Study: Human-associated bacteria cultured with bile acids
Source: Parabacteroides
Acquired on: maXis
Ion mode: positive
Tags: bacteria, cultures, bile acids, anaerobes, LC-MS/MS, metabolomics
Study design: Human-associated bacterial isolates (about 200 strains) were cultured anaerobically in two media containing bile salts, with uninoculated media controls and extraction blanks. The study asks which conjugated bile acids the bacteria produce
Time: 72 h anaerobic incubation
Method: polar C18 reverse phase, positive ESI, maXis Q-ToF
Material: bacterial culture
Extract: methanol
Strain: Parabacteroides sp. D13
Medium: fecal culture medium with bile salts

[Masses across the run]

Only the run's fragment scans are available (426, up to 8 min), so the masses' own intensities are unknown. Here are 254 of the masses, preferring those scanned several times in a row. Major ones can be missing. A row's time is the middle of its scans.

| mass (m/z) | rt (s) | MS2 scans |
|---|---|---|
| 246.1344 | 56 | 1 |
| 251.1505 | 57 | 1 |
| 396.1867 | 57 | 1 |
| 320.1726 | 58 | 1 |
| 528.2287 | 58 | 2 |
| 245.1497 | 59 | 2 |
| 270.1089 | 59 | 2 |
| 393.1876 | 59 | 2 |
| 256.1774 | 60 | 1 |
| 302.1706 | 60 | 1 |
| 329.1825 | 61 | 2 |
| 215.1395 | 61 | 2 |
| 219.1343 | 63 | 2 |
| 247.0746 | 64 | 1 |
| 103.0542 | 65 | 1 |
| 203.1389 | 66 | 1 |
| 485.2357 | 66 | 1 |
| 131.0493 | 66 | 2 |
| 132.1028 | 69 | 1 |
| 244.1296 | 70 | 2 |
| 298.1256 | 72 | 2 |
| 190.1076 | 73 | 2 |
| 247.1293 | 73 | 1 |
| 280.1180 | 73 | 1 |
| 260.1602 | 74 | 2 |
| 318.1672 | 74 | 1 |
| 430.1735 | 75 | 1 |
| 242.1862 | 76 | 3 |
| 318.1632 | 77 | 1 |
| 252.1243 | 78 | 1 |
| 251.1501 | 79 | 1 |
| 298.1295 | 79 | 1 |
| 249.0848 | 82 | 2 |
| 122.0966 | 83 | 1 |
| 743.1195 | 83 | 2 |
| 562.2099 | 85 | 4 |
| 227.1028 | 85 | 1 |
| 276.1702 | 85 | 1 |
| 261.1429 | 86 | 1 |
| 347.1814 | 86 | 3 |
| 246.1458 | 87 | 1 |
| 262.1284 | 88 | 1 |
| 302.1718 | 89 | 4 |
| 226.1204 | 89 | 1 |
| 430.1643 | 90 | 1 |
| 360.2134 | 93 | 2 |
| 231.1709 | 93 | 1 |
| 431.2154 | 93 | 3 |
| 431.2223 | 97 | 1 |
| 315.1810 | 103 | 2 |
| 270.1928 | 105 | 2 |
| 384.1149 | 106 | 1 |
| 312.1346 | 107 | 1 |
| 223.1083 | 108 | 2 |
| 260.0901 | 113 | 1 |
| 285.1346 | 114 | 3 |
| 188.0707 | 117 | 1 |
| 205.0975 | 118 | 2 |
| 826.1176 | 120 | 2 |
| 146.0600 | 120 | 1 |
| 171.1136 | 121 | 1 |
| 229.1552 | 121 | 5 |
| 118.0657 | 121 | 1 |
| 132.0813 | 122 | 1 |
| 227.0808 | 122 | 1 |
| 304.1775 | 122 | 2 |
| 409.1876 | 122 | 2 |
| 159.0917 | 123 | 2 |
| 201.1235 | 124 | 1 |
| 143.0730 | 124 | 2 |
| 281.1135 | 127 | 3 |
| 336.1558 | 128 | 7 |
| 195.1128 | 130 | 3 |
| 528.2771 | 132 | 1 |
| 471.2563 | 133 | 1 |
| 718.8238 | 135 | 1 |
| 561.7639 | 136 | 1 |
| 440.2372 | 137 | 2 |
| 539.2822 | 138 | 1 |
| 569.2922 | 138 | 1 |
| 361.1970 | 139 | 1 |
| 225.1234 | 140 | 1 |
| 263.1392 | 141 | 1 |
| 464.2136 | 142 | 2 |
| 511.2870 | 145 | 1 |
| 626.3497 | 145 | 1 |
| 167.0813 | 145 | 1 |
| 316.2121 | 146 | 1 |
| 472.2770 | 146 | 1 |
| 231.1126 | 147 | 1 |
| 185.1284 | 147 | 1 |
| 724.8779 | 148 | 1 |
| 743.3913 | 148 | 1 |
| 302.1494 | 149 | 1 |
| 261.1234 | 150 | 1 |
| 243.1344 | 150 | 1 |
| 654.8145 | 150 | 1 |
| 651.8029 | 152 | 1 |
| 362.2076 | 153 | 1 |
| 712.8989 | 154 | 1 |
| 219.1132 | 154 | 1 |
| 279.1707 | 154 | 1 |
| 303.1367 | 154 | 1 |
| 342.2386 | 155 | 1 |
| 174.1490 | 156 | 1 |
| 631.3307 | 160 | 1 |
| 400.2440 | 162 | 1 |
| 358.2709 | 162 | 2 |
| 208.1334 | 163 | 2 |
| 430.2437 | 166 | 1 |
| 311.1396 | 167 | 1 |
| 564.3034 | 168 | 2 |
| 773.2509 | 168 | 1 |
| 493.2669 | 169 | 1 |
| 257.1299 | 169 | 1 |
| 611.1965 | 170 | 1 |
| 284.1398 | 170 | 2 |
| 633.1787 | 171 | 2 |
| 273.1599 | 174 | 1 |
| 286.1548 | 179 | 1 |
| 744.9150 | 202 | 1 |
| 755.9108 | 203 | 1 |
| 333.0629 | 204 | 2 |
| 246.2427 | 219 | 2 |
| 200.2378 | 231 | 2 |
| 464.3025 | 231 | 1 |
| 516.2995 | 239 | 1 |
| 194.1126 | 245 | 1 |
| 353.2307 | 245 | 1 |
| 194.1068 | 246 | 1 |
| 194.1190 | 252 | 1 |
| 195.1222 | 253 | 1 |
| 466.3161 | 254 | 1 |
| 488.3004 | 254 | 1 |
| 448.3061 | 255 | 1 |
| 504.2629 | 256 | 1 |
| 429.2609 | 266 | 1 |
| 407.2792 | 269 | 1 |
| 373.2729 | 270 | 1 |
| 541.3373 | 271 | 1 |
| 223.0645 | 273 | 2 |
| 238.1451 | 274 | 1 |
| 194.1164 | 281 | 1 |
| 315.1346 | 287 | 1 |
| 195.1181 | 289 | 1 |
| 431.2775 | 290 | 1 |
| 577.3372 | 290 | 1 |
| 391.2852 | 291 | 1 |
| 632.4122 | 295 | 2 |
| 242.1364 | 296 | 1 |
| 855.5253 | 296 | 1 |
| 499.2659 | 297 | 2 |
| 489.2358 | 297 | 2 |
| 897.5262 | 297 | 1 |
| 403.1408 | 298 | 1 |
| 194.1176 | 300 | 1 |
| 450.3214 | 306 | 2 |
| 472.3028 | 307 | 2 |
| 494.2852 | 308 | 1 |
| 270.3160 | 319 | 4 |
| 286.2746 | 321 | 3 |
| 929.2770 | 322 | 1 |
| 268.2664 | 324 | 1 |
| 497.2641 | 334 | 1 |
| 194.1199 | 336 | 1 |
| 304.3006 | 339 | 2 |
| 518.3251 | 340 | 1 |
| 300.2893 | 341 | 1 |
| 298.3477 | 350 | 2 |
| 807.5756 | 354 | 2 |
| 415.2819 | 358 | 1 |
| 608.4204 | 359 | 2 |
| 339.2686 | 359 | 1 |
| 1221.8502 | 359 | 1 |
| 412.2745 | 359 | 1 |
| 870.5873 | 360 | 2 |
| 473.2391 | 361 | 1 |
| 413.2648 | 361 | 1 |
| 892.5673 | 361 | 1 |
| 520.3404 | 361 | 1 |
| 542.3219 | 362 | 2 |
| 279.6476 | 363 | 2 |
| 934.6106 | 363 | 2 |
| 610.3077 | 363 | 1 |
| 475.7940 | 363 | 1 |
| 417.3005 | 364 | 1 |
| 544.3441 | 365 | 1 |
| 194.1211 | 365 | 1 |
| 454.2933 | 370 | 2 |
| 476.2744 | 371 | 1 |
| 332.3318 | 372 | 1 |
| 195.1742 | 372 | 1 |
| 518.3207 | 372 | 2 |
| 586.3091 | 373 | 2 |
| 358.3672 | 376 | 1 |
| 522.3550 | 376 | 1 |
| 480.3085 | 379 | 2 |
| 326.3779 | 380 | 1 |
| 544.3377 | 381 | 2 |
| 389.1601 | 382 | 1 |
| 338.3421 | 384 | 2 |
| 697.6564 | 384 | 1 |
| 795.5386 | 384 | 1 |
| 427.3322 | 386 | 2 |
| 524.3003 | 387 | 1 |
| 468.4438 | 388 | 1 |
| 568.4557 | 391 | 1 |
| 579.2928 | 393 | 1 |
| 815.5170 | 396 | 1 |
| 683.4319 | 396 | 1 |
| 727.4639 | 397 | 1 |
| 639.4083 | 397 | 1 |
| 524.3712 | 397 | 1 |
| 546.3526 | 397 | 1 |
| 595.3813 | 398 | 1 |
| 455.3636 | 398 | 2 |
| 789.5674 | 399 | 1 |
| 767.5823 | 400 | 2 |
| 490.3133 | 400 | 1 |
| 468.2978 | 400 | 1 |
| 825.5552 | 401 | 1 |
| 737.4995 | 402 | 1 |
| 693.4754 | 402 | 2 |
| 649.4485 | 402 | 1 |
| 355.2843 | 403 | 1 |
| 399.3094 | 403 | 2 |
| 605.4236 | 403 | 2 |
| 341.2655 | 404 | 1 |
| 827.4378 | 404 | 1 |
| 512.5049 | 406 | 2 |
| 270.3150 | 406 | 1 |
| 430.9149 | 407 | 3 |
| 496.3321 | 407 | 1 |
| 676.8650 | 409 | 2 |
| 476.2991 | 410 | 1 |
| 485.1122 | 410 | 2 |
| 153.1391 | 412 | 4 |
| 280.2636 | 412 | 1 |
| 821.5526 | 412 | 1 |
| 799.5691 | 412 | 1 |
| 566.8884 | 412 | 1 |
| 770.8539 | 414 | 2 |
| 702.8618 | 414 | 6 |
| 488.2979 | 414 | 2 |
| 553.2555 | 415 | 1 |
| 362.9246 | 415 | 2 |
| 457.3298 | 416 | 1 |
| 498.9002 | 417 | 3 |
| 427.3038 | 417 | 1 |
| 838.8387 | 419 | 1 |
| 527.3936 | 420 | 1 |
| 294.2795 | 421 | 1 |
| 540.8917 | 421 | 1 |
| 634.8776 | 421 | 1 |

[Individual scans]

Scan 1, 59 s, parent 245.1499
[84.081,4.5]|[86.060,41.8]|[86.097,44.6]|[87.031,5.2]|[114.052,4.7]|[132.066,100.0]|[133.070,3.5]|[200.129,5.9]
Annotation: Tentatively CC(C)CC(N)C(=O)N1CC(O)CC1C(=O)O or a related isomer (C11H20N2O4, [M+H]+). Confidence 0.67. Likely class: Carboxylic acids and derivatives.
Peak assignments: 200.129: C10H18NO3+ (loss of CH3NO); 132.066: C5H10NO3+; 86.097: C5H12N+; 86.060: C4H8NO+; 84.081: C5H10N+

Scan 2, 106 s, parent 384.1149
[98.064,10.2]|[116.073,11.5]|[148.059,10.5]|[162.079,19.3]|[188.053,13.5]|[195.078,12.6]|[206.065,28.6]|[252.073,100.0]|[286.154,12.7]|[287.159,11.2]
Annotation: Likely S-N6-succinyladenosine, O=C(O)CC(Nc1ncnc2c1ncn2C1OC(CO)C(O)C1O)C(=O)O or a close isomer (C14H17N5O8, [M+H]+). Confidence 0.74. Likely class: Purine nucleosides.
Possible structures for C14H17N5O8 [M+H]+ (probability): 45% S-N6-succinyladenosine, O=C(O)CC(Nc1ncnc2c1ncn2C1OC(CO)C(O)C1O)C(=O)O; 55% not listed
Peak assignments: 252.073: C9H10N5O4+; 188.053: C5H8N4O4+•; 162.079: C9H10N2O+•

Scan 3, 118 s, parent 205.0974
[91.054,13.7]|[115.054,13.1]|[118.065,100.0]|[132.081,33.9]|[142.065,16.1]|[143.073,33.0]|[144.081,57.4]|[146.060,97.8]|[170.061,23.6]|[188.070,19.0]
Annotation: [M+H]+, C11H12N2O2, NC(Cc1c[nH]c2ccccc12)C(=O)O, Tryptophan [level 2]. Class: Organoheterocyclic compounds > Indoles and derivatives.
Peak assignments: 188.070: C11H10NO2+ (loss of NH3); 170.061: C11H8NO+ (loss of H2O + NH3); 146.060: C9H8NO+ (loss of C2H5NO); 144.081: C10H10N+ (loss of CH3NO2); 143.073: C10H9N+•; 142.065: C10H8N+ (loss of CH5NO2); 132.081: C9H10N+ from *Cc1c[nH]c2ccccc12; 118.065: C8H8N+ from *c1c[nH]c2ccccc12; 115.054: C9H7+ (loss of C2H6N2O2); 91.054: C7H7+

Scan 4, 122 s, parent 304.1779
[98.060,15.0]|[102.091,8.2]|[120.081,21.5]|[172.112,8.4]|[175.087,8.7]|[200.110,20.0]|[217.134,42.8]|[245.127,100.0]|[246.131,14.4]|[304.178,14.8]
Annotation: Likely N=C(N)NCCCC1NC(=O)C(Cc2ccccc2)NC1=O or a close isomer (C15H21N5O2, [M+H]+). Confidence 0.73. Likely class: Carboxylic acids and derivatives.
Peak assignments: 304.178: C15H22N5O2+ (precursor); 245.127: C12H15N5O+•; 217.134: C13H17N2O+ (loss of C2H5N3O); 175.087: C10H11N2O+; 172.112: C12H14N+; 120.081: C8H10N+; 102.091: C5H12NO+; 98.060: C5H8NO+

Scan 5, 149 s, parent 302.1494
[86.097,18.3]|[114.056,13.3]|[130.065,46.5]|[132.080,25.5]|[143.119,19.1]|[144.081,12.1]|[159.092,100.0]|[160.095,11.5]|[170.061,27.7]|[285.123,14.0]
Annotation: Likely trp-pro, NC(Cc1c[nH]c2ccccc12)C(=O)N1CCCC1C(=O)O or a close isomer (C16H19N3O3, [M+H]+). Confidence 0.76. Likely class: Carboxylic acids and derivatives.
Peak assignments: 285.123: C16H17N2O3+ (loss of NH3); 170.061: C11H8NO+; 159.092: C10H11N2+; 144.081: C10H10N+; 143.119: C7H15N2O+; 132.080: C9H10N+; 130.065: C9H8N+; 114.056: C5H8NO2+; 86.097: C5H12N+

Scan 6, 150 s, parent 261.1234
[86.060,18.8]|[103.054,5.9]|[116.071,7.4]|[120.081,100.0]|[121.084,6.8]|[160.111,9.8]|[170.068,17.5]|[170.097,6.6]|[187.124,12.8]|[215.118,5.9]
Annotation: Tentatively cyclo(Phe-4-Hyp), O=C1C(Cc2ccccc2)N=C(O)C2CC(O)CN12 (C14H16N2O3, [M+H]+). Confidence 0.68. Likely class: Carboxylic acids and derivatives.
Possible structures for C14H16N2O3 [M+H]+ (probability): 68% cyclo(Phe-4-Hyp), O=C1C(Cc2ccccc2)N=C(O)C2CC(O)CN12; 10% cyclo(-L-Phe-D-6-Hyp), O=C1C(Cc2ccccc2)N=C(O)C2(O)CCCN12; 22% not listed
Peak assignments: 215.118: C13H15N2O+ (loss of CH2O2); 187.124: C12H15N2+ (loss of C2H2O3); 170.097: C12H12N+ (loss of C2H5NO3); 170.068: C7H10N2O3+•; 160.111: C11H14N+; 120.081: C8H10N+; 116.071: C5H10NO2+; 103.054: C8H7+; 86.060: C4H8NO+

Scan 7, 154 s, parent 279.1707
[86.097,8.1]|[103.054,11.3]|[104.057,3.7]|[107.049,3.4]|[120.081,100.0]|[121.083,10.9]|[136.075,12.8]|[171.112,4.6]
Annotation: Tentatively 2-[[(2S)-2-amino-3-phenylpropanoyl]amino]hexanoic acid, CCCCC(NC(=O)C(N)Cc1ccccc1)C(=O)O or a related isomer (C15H22N2O3, [M+H]+). Confidence 0.52. Likely class: Carboxylic acids and derivatives.
Peak assignments: 171.112: C8H15N2O2+; 136.075: C8H10NO+; 120.081: C8H10N+; 103.054: C8H7+; 86.097: C5H12N+

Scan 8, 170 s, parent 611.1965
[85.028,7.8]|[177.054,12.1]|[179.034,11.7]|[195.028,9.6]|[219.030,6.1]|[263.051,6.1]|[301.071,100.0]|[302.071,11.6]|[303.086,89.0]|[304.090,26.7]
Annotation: Likely Hesperidin, COc1ccc(C2CC(=O)c3c(O)cc(OC4OC(COC5OC(C)C(O)C(O)C5O)C(O)C(O)C4O)cc3O2)cc1O or a close isomer (C28H34O15, [M+H]+). Confidence 0.84. Likely class: Flavonoids.
Possible structures for C28H34O15 [M+H]+ (probability): 41% Hesperidin, COc1ccc(C2CC(=O)c3c(O)cc(OC4OC(COC5OC(C)C(O)C(O)C5O)C(O)C(O)C4O)cc3O2)cc1O; 11% Neohesperidin, COc1ccc(C2CC(=O)c3c(O)cc(OC4OC(CO)C(O)C(O)C4OC4OC(C)C(O)C(O)C4O)cc3O2)cc1O; 48% not listed
Peak assignments: 303.086: C16H15O6+; 301.071: C16H13O6+; 179.034: C9H7O4+; 85.028: C4H5O2+

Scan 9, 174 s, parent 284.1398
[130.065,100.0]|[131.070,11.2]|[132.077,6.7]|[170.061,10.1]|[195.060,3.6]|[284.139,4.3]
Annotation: [M+H]+ of C16H17N3O2: cyclo(L-Trp-L-Pro), O=C1NC(Cc2c[nH]c3ccccc23)C(=O)N2CCCC12, or an isomer much like it. Confidence 0.91. Likely class: Carboxylic acids and derivatives. This scan alone may not settle the call.
Peak assignments: 284.139: C16H18N3O2+ (precursor); 170.061: C11H8NO+; 132.077: C4H10N3O2+; 130.065: C9H8N+

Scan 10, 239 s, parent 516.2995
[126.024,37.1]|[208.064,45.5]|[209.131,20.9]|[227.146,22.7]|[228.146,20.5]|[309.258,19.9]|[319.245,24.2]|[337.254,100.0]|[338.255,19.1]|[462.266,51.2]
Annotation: Tentatively Taurocholic acid, CC(CCC(=O)NCCS(=O)(=O)O)C1CCC2C3C(O)CC4CC(O)CCC4(C)C3CC(O)C12C or a related isomer (C26H45NO7S, [M+H]+). Confidence 0.58. Likely class: Steroids and steroid derivatives.
Peak assignments: 462.266: C26H40NO4S+ (loss of 3 H2O); 337.254: C24H33O+; 319.245: C21H35S+; 309.258: C23H33+; 227.146: C13H23OS+; 208.064: C7H14NO4S+

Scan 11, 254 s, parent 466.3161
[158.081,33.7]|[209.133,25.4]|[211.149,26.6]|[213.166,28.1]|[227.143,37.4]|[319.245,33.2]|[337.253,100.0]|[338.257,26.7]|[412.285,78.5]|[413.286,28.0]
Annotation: C26H43NO6, [M+H]+: glycocholic acid or an isomer (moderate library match). CC(CCC(O)=NCC(=O)O)C1CCC2C3C(O)CC4CC(O)CCC4(C)C3CC(O)C12C. (Steroids and steroid derivatives).
Peak assignments: 412.285: C26H38NO3+ (loss of 3 H2O); 337.253: C24H33O+; 227.143: C16H19O+; 211.149: C16H19+; 209.133: C16H17+; 158.081: C7H12NO3+

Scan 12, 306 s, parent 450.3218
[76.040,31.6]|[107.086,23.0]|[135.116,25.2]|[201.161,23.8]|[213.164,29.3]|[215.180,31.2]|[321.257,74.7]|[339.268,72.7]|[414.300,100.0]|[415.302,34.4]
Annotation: C26H43NO5, seen as [M+H]+. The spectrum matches glycodeoxycholic acid, CC(CCC(=O)NCC(=O)O)C1CCC2C3CCC4CC(O)CCC4(C)C3CC(O)C12C (MSI level 2). Class: Lipids and lipid-like molecules > Steroids and steroid derivatives.
Peak assignments: 414.300: C26H40NO3+ (loss of 2 H2O); 339.268: C24H35O+; 321.257: C24H33+; 215.180: C16H23+; 213.164: C16H21+; 135.116: C10H15+; 107.086: C8H11+

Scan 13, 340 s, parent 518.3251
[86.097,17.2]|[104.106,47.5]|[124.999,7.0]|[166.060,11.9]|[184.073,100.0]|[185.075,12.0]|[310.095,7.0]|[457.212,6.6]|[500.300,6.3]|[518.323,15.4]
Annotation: Fragments are those of a lysophosphatidylcholine. Mass fits LPC 18:3, C26H48NO7P, as [M+H]+.
Peak assignments: 518.323: C26H49NO7P+ (precursor); 184.073: C5H15NO4P+; 124.999: C2H6O4P+; 104.106: C5H14NO+; 86.097: C5H12N+

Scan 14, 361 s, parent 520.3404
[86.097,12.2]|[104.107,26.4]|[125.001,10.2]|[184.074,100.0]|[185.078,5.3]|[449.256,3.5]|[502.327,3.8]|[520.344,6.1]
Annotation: LPC 18:2, C26H50NO7P, [M+H]+; lysophosphatidylcholine by its class-specific fragments.
Peak assignments: 520.344: C26H51NO7P+ (precursor); 184.074: C5H15NO4P+; 125.001: C2H6O4P+; 104.107: C5H14NO+; 86.097: C5H12N+

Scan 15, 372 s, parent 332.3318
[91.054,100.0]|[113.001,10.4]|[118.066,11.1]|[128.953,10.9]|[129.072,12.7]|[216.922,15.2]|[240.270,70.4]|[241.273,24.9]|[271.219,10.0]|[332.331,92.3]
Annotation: Tentatively Benzyl-dimethyl-tetradecylammonium, CCCCCCCCCCCCCC[N+](C)(C)Cc1ccccc1 or a related isomer (C23H42N, [M]+). Confidence 0.52. Likely class: Benzene and substituted derivatives. This scan alone may not settle the call.
Peak assignments: 332.331: C23H42N+ (precursor); 240.270: C16H34N+ (loss of C7H8); 91.054: C7H7+

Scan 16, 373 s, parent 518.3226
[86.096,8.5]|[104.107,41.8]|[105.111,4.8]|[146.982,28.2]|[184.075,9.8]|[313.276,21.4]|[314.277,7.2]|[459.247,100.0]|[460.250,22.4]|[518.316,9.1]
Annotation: Level 3: C24H50NO7P | [M+Na]+ | LPC 16:0 or isomer. Belongs to lysophosphatidylcholine.
Peak assignments: 518.316: C24H50NNaO7P+ (precursor); 459.247: C21H41NaO7P+ (loss of C3H9N); 313.276: C22H35N+•; 184.075: C12H10NO+; 146.982: C2H5NaO4P+; 104.107: C5H14NO+; 86.096: C5H12N+

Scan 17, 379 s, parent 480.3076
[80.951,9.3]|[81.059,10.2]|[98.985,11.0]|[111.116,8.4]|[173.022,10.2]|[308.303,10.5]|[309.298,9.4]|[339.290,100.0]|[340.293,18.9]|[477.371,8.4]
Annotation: [M+H]+ of LPE 18:1, C23H46NO7P (rule-based lipid annotation).
Peak assignments: 339.290: C21H39O3+; 98.985: H4O4P+

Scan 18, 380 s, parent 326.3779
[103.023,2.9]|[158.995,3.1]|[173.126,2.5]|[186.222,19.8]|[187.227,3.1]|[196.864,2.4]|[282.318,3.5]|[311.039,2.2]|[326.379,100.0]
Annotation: Tentatively Didecyl-dimethylammonium, CCCCCCCCCC[N+](C)(C)CCCCCCCCCC or a related isomer (C22H48N, [M]+).

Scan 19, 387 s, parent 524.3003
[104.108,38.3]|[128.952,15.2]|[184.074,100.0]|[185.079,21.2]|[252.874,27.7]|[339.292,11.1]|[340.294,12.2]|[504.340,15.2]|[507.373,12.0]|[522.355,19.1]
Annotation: A weak lead: LPS 18:1, C24H46NO9P, [M+H]+. This scan alone may not settle the call. Confidence 0.68.
Peak assignments: 184.074: C5H15NO4P+; 104.108: C5H14NO+

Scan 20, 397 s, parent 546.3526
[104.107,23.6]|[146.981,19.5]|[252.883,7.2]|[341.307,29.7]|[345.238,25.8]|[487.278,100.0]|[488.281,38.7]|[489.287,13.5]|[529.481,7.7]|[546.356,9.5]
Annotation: Likely the lipid LPC 18:0 (C26H54NO7P, [M+Na]+). Confidence 0.88.
Peak assignments: 546.356: C26H54NNaO7P+ (precursor); 487.278: C23H45NaO7P+ (loss of C3H9N); 104.107: C5H14NO+

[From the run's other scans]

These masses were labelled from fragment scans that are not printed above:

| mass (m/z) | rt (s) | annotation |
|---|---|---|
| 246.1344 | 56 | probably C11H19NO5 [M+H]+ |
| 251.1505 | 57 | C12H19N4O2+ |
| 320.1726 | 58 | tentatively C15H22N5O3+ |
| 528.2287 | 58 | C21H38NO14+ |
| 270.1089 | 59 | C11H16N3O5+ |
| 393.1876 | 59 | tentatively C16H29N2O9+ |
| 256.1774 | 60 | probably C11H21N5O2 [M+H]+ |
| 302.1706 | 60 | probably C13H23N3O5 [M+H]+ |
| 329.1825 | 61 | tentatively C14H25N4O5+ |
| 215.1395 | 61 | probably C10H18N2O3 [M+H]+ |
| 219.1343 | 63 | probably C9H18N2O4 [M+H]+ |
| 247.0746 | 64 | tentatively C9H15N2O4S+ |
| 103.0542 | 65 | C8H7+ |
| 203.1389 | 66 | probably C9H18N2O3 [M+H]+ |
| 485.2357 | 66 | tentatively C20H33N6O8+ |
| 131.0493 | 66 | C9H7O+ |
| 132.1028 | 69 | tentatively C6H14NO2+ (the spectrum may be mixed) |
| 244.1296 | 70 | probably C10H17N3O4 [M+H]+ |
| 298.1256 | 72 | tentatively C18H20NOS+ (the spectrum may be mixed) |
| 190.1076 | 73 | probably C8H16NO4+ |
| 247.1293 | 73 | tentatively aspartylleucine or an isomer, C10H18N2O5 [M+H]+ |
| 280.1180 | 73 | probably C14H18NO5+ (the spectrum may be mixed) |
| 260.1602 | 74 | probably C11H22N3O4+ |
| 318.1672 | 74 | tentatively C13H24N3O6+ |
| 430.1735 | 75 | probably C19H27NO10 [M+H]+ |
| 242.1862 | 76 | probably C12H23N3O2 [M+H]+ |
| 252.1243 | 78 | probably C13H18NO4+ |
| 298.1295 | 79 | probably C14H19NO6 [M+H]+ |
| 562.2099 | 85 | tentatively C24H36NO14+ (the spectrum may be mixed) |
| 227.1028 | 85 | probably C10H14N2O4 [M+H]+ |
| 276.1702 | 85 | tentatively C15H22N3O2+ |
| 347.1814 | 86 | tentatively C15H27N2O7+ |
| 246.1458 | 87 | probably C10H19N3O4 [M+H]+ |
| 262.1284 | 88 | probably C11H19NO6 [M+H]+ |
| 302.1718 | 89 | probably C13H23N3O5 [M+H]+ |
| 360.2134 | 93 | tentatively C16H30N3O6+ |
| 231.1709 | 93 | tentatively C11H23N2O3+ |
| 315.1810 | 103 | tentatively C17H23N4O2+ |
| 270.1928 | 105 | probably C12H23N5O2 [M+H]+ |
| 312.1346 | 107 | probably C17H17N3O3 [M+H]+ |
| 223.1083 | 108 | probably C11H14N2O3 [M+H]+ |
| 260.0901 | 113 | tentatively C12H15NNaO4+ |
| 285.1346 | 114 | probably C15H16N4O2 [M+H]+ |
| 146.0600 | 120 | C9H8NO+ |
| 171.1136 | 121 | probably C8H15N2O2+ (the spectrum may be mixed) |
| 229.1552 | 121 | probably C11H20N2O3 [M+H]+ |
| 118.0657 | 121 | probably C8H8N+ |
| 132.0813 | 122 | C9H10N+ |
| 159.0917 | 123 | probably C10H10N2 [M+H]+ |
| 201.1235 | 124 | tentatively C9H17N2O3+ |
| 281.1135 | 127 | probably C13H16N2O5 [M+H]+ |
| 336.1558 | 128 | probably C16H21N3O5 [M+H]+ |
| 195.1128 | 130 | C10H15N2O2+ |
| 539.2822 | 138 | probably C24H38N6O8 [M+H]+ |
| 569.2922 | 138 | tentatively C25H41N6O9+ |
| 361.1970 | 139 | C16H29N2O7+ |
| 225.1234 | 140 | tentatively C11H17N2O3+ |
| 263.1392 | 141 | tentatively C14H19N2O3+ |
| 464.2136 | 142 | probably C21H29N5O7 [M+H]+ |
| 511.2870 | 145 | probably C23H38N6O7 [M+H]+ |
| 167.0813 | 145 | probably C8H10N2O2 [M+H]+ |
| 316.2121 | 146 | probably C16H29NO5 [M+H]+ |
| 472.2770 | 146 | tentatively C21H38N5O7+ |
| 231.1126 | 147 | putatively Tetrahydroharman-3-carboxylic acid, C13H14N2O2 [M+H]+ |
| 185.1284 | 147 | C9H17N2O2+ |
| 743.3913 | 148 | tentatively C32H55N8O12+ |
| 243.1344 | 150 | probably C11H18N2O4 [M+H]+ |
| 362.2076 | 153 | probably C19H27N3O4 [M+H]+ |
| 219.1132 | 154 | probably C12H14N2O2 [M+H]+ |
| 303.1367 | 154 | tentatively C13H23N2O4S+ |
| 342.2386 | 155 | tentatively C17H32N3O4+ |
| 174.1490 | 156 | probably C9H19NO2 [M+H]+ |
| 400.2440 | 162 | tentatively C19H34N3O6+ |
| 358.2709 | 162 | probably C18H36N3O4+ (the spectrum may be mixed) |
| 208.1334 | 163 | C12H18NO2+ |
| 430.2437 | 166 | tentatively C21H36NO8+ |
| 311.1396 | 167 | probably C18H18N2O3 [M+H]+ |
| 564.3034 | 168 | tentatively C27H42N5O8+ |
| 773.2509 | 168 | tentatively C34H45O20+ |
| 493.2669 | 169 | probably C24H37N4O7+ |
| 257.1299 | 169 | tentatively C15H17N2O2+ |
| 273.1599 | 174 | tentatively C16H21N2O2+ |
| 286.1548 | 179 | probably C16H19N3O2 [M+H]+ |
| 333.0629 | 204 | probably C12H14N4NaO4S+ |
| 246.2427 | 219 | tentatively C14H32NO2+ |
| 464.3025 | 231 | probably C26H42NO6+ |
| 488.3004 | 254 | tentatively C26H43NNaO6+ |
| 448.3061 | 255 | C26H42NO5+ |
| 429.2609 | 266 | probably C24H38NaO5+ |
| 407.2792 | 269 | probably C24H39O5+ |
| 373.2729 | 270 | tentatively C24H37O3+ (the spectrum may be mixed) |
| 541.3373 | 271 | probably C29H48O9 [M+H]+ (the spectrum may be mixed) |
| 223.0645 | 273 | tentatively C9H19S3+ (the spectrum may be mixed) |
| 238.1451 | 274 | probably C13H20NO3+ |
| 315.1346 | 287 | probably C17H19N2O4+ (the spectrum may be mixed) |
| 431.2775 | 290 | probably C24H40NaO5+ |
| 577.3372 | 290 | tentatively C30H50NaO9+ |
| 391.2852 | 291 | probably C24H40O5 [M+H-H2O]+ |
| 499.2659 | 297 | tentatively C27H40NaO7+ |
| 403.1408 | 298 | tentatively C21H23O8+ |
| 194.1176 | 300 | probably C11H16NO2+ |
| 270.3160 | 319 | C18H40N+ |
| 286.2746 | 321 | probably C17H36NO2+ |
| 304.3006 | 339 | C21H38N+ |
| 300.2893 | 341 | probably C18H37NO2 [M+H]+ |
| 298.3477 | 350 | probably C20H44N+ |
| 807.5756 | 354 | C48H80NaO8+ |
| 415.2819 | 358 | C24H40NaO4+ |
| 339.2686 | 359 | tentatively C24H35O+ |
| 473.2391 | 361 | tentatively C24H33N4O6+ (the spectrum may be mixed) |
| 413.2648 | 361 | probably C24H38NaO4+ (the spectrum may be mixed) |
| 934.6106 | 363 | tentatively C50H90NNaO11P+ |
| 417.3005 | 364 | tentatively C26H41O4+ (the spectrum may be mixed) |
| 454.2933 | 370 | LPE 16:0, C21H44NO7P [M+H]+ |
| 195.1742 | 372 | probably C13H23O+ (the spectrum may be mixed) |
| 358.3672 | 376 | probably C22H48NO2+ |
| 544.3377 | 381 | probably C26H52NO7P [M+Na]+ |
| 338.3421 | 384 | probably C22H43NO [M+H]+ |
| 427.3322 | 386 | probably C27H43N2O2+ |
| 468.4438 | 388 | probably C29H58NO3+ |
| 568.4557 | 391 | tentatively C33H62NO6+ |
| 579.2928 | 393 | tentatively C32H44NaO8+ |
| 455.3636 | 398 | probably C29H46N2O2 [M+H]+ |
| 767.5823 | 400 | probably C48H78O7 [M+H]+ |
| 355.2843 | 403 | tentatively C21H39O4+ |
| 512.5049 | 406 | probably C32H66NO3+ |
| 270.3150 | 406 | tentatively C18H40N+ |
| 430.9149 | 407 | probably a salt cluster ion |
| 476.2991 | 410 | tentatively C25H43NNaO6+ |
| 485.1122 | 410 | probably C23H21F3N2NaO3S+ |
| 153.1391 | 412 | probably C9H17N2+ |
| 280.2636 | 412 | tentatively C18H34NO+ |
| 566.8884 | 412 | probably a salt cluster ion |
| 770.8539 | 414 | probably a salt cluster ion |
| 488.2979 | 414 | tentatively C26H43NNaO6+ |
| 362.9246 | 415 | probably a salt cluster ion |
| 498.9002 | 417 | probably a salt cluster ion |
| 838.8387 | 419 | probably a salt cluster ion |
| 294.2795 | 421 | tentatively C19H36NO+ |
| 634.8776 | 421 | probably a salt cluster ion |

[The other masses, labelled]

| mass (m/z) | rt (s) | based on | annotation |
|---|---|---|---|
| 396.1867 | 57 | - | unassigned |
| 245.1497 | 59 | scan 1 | tentatively CC(C)CC(N)C(=O)N1CC(O)CC1C(=O)O or an isomer, C11H20N2O4 [M+H]+ |
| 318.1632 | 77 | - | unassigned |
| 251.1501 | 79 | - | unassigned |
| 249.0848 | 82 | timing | probably [M+Na]+ of the molecule that gives 227.1028 (C10H14N2O4) |
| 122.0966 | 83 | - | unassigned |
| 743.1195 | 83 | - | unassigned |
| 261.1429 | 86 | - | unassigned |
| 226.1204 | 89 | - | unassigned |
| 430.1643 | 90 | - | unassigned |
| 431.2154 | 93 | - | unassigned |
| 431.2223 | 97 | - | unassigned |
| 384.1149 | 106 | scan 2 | likely S-N6-succinyladenosine or an isomer, C14H17N5O8 [M+H]+ |
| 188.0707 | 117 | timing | probably [M+H-NH3]+ of the molecule that gives 205.0975 (putatively Tryptophan) |
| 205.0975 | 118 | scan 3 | putatively Tryptophan, C11H12N2O2 [M+H]+ |
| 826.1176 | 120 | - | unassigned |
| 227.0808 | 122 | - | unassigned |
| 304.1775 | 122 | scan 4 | likely N=C(N)NCCCC1NC(=O)C(Cc2ccccc2)NC1=O or an isomer, C15H21N5O2 [M+H]+ |
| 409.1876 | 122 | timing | probably [2M+H]+ of the molecule that gives 205.0975 (putatively Tryptophan) |
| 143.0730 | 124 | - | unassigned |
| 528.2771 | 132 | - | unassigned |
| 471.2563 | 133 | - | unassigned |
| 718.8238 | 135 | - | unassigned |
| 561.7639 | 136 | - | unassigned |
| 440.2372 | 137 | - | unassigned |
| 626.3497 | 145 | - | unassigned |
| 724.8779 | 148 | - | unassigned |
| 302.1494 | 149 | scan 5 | likely trp-pro or an isomer, C16H19N3O3 [M+H]+ |
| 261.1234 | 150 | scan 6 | tentatively cyclo(Phe-4-Hyp), C14H16N2O3 [M+H]+ |
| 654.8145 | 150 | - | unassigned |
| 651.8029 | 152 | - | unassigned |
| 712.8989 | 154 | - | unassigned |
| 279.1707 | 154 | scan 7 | tentatively 2-[[(2S)-2-amino-3-phenylpropanoyl]amino]hexanoic acid or an isomer, C15H22N2O3 [M+H]+ |
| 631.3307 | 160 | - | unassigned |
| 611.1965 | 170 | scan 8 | likely Hesperidin or an isomer, C28H34O15 [M+H]+ |
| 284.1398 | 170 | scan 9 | likely cyclo(L-Trp-L-Pro) or an isomer, C16H17N3O2 [M+H]+ |
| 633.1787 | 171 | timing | probably [M+Na]+ of the molecule that gives 611.1965 (likely Hesperidin or an isomer) |
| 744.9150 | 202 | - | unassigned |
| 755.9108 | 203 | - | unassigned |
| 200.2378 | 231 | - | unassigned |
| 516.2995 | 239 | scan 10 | tentatively Taurocholic acid or an isomer, C26H45NO7S [M+H]+ |
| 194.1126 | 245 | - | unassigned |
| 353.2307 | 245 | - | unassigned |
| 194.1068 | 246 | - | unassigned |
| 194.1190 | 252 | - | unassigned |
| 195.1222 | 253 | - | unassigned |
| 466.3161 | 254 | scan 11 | tentatively glycocholic acid or an isomer, C26H43NO6 [M+H]+ |
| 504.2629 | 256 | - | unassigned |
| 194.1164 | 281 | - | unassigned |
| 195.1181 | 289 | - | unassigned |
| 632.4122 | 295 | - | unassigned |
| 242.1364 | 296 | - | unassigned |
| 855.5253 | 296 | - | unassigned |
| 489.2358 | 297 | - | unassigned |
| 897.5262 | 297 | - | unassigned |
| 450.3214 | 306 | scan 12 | putatively glycodeoxycholic acid, C26H43NO5 [M+H]+ |
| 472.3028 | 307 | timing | probably [M+Na]+ of the molecule that gives 450.3214 (putatively glycodeoxycholic acid) |
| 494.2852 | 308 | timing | probably [M+2Na-H]+ of the molecule that gives 450.3214 (putatively glycodeoxycholic acid) |
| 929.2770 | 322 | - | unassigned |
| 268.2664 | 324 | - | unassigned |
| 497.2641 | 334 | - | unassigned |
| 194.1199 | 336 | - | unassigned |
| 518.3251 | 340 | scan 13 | LPC 18:3, C26H48NO7P [M+H]+ |
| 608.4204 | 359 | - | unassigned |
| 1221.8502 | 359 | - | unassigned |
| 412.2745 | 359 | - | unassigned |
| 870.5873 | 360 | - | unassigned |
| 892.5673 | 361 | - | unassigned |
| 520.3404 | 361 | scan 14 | LPC 18:2, C26H50NO7P [M+H]+ |
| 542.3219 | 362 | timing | probably [M+Na]+ of the molecule that gives 520.3404 (LPC 18:2) |
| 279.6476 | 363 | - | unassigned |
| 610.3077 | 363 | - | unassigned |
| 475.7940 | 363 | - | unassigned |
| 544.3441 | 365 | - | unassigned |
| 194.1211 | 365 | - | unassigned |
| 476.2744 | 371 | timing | probably [M+Na]+ of the molecule that gives 454.2933 (LPE 16:0) |
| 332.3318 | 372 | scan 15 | tentatively Benzyl-dimethyl-tetradecylammonium or an isomer, C23H42N [M]+, usually a lab contaminant |
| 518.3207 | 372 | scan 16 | tentatively LPC 16:0 or an isomer, C24H50NO7P [M+Na]+ |
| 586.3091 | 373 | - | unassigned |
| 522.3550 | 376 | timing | probably [M+H]+ of the molecule that gives 544.3377 (C26H52NO7P) |
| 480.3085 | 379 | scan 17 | LPE 18:1, C23H46NO7P [M+H]+ |
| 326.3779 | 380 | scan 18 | tentatively Didecyl-dimethylammonium or an isomer, C22H48N [M]+, usually a lab contaminant |
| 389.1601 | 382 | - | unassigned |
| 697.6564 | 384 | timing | probably [2M+Na]+ of the molecule that gives 338.3421 (C22H43NO) |
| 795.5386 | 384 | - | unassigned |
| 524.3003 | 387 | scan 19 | tentatively LPS 18:1, C24H46NO9P [M+H]+ |
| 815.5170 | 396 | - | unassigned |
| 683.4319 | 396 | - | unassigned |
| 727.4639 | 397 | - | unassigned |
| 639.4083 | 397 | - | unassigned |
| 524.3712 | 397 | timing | probably [M+H]+ of the molecule that gives 546.3526 (likely LPC 18:0) |
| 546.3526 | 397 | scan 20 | likely LPC 18:0, C26H54NO7P [M+Na]+ |
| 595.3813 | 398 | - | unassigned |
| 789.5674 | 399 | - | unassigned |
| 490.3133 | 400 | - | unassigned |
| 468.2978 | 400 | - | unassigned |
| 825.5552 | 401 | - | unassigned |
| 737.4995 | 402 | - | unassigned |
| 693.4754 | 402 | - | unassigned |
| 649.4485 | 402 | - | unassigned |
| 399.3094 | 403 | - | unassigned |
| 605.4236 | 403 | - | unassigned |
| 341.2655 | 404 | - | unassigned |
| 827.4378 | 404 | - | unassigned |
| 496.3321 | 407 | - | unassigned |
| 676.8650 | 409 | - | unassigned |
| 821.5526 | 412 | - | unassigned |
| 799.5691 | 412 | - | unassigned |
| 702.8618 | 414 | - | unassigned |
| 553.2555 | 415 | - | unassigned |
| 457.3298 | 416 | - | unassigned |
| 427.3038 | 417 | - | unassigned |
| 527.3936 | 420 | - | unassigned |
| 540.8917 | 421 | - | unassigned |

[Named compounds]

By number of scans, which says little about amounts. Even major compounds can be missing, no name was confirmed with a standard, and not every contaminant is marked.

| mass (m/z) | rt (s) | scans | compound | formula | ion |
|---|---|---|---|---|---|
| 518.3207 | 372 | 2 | tentatively LPC 16:0 or an isomer | C24H50NO7P | [M+Na]+ |
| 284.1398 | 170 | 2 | likely cyclo(L-Trp-L-Pro) or an isomer | C16H17N3O2 | [M+H]+ |
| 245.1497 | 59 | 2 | tentatively CC(C)CC(N)C(=O)N1CC(O)CC1C(=O)O or an isomer | C11H20N2O4 | [M+H]+ |
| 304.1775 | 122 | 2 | likely N=C(N)NCCCC1NC(=O)C(Cc2ccccc2)NC1=O or an isomer | C15H21N5O2 | [M+H]+ |
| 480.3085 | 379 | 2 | LPE 18:1 | C23H46NO7P | [M+H]+ |
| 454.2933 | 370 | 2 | LPE 16:0 | C21H44NO7P | [M+H]+ |
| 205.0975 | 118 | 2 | putatively Tryptophan | C11H12N2O2 | [M+H]+ |
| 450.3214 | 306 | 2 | putatively glycodeoxycholic acid | C26H43NO5 | [M+H]+ |
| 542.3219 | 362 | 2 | LPC 18:2 | C26H50NO7P | probably [M+Na]+ |
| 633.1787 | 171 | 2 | likely Hesperidin or an isomer | C28H34O15 | probably [M+Na]+ |
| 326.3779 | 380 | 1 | tentatively Didecyl-dimethylammonium or an isomer, usually a lab contaminant | C22H48N | [M]+ |
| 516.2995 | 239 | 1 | tentatively Taurocholic acid or an isomer | C26H45NO7S | [M+H]+ |
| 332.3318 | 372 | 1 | tentatively Benzyl-dimethyl-tetradecylammonium or an isomer, usually a lab contaminant | C23H42N | [M]+ |
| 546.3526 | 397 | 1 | likely LPC 18:0 | C26H54NO7P | [M+Na]+ |
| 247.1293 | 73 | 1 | tentatively aspartylleucine or an isomer | C10H18N2O5 | [M+H]+ |
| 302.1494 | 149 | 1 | likely trp-pro or an isomer | C16H19N3O3 | [M+H]+ |
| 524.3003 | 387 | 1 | tentatively LPS 18:1 | C24H46NO9P | [M+H]+ |
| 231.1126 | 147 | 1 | putatively Tetrahydroharman-3-carboxylic acid | C13H14N2O2 | [M+H]+ |
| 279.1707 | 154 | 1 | tentatively 2-[[(2S)-2-amino-3-phenylpropanoyl]amino]hexanoic acid or an isomer | C15H22N2O3 | [M+H]+ |
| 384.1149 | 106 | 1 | likely S-N6-succinyladenosine or an isomer | C14H17N5O8 | [M+H]+ |
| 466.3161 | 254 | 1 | tentatively glycocholic acid or an isomer | C26H43NO6 | [M+H]+ |
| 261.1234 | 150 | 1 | tentatively cyclo(Phe-4-Hyp) | C14H16N2O3 | [M+H]+ |
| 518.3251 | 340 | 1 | LPC 18:3 | C26H48NO7P | [M+H]+ |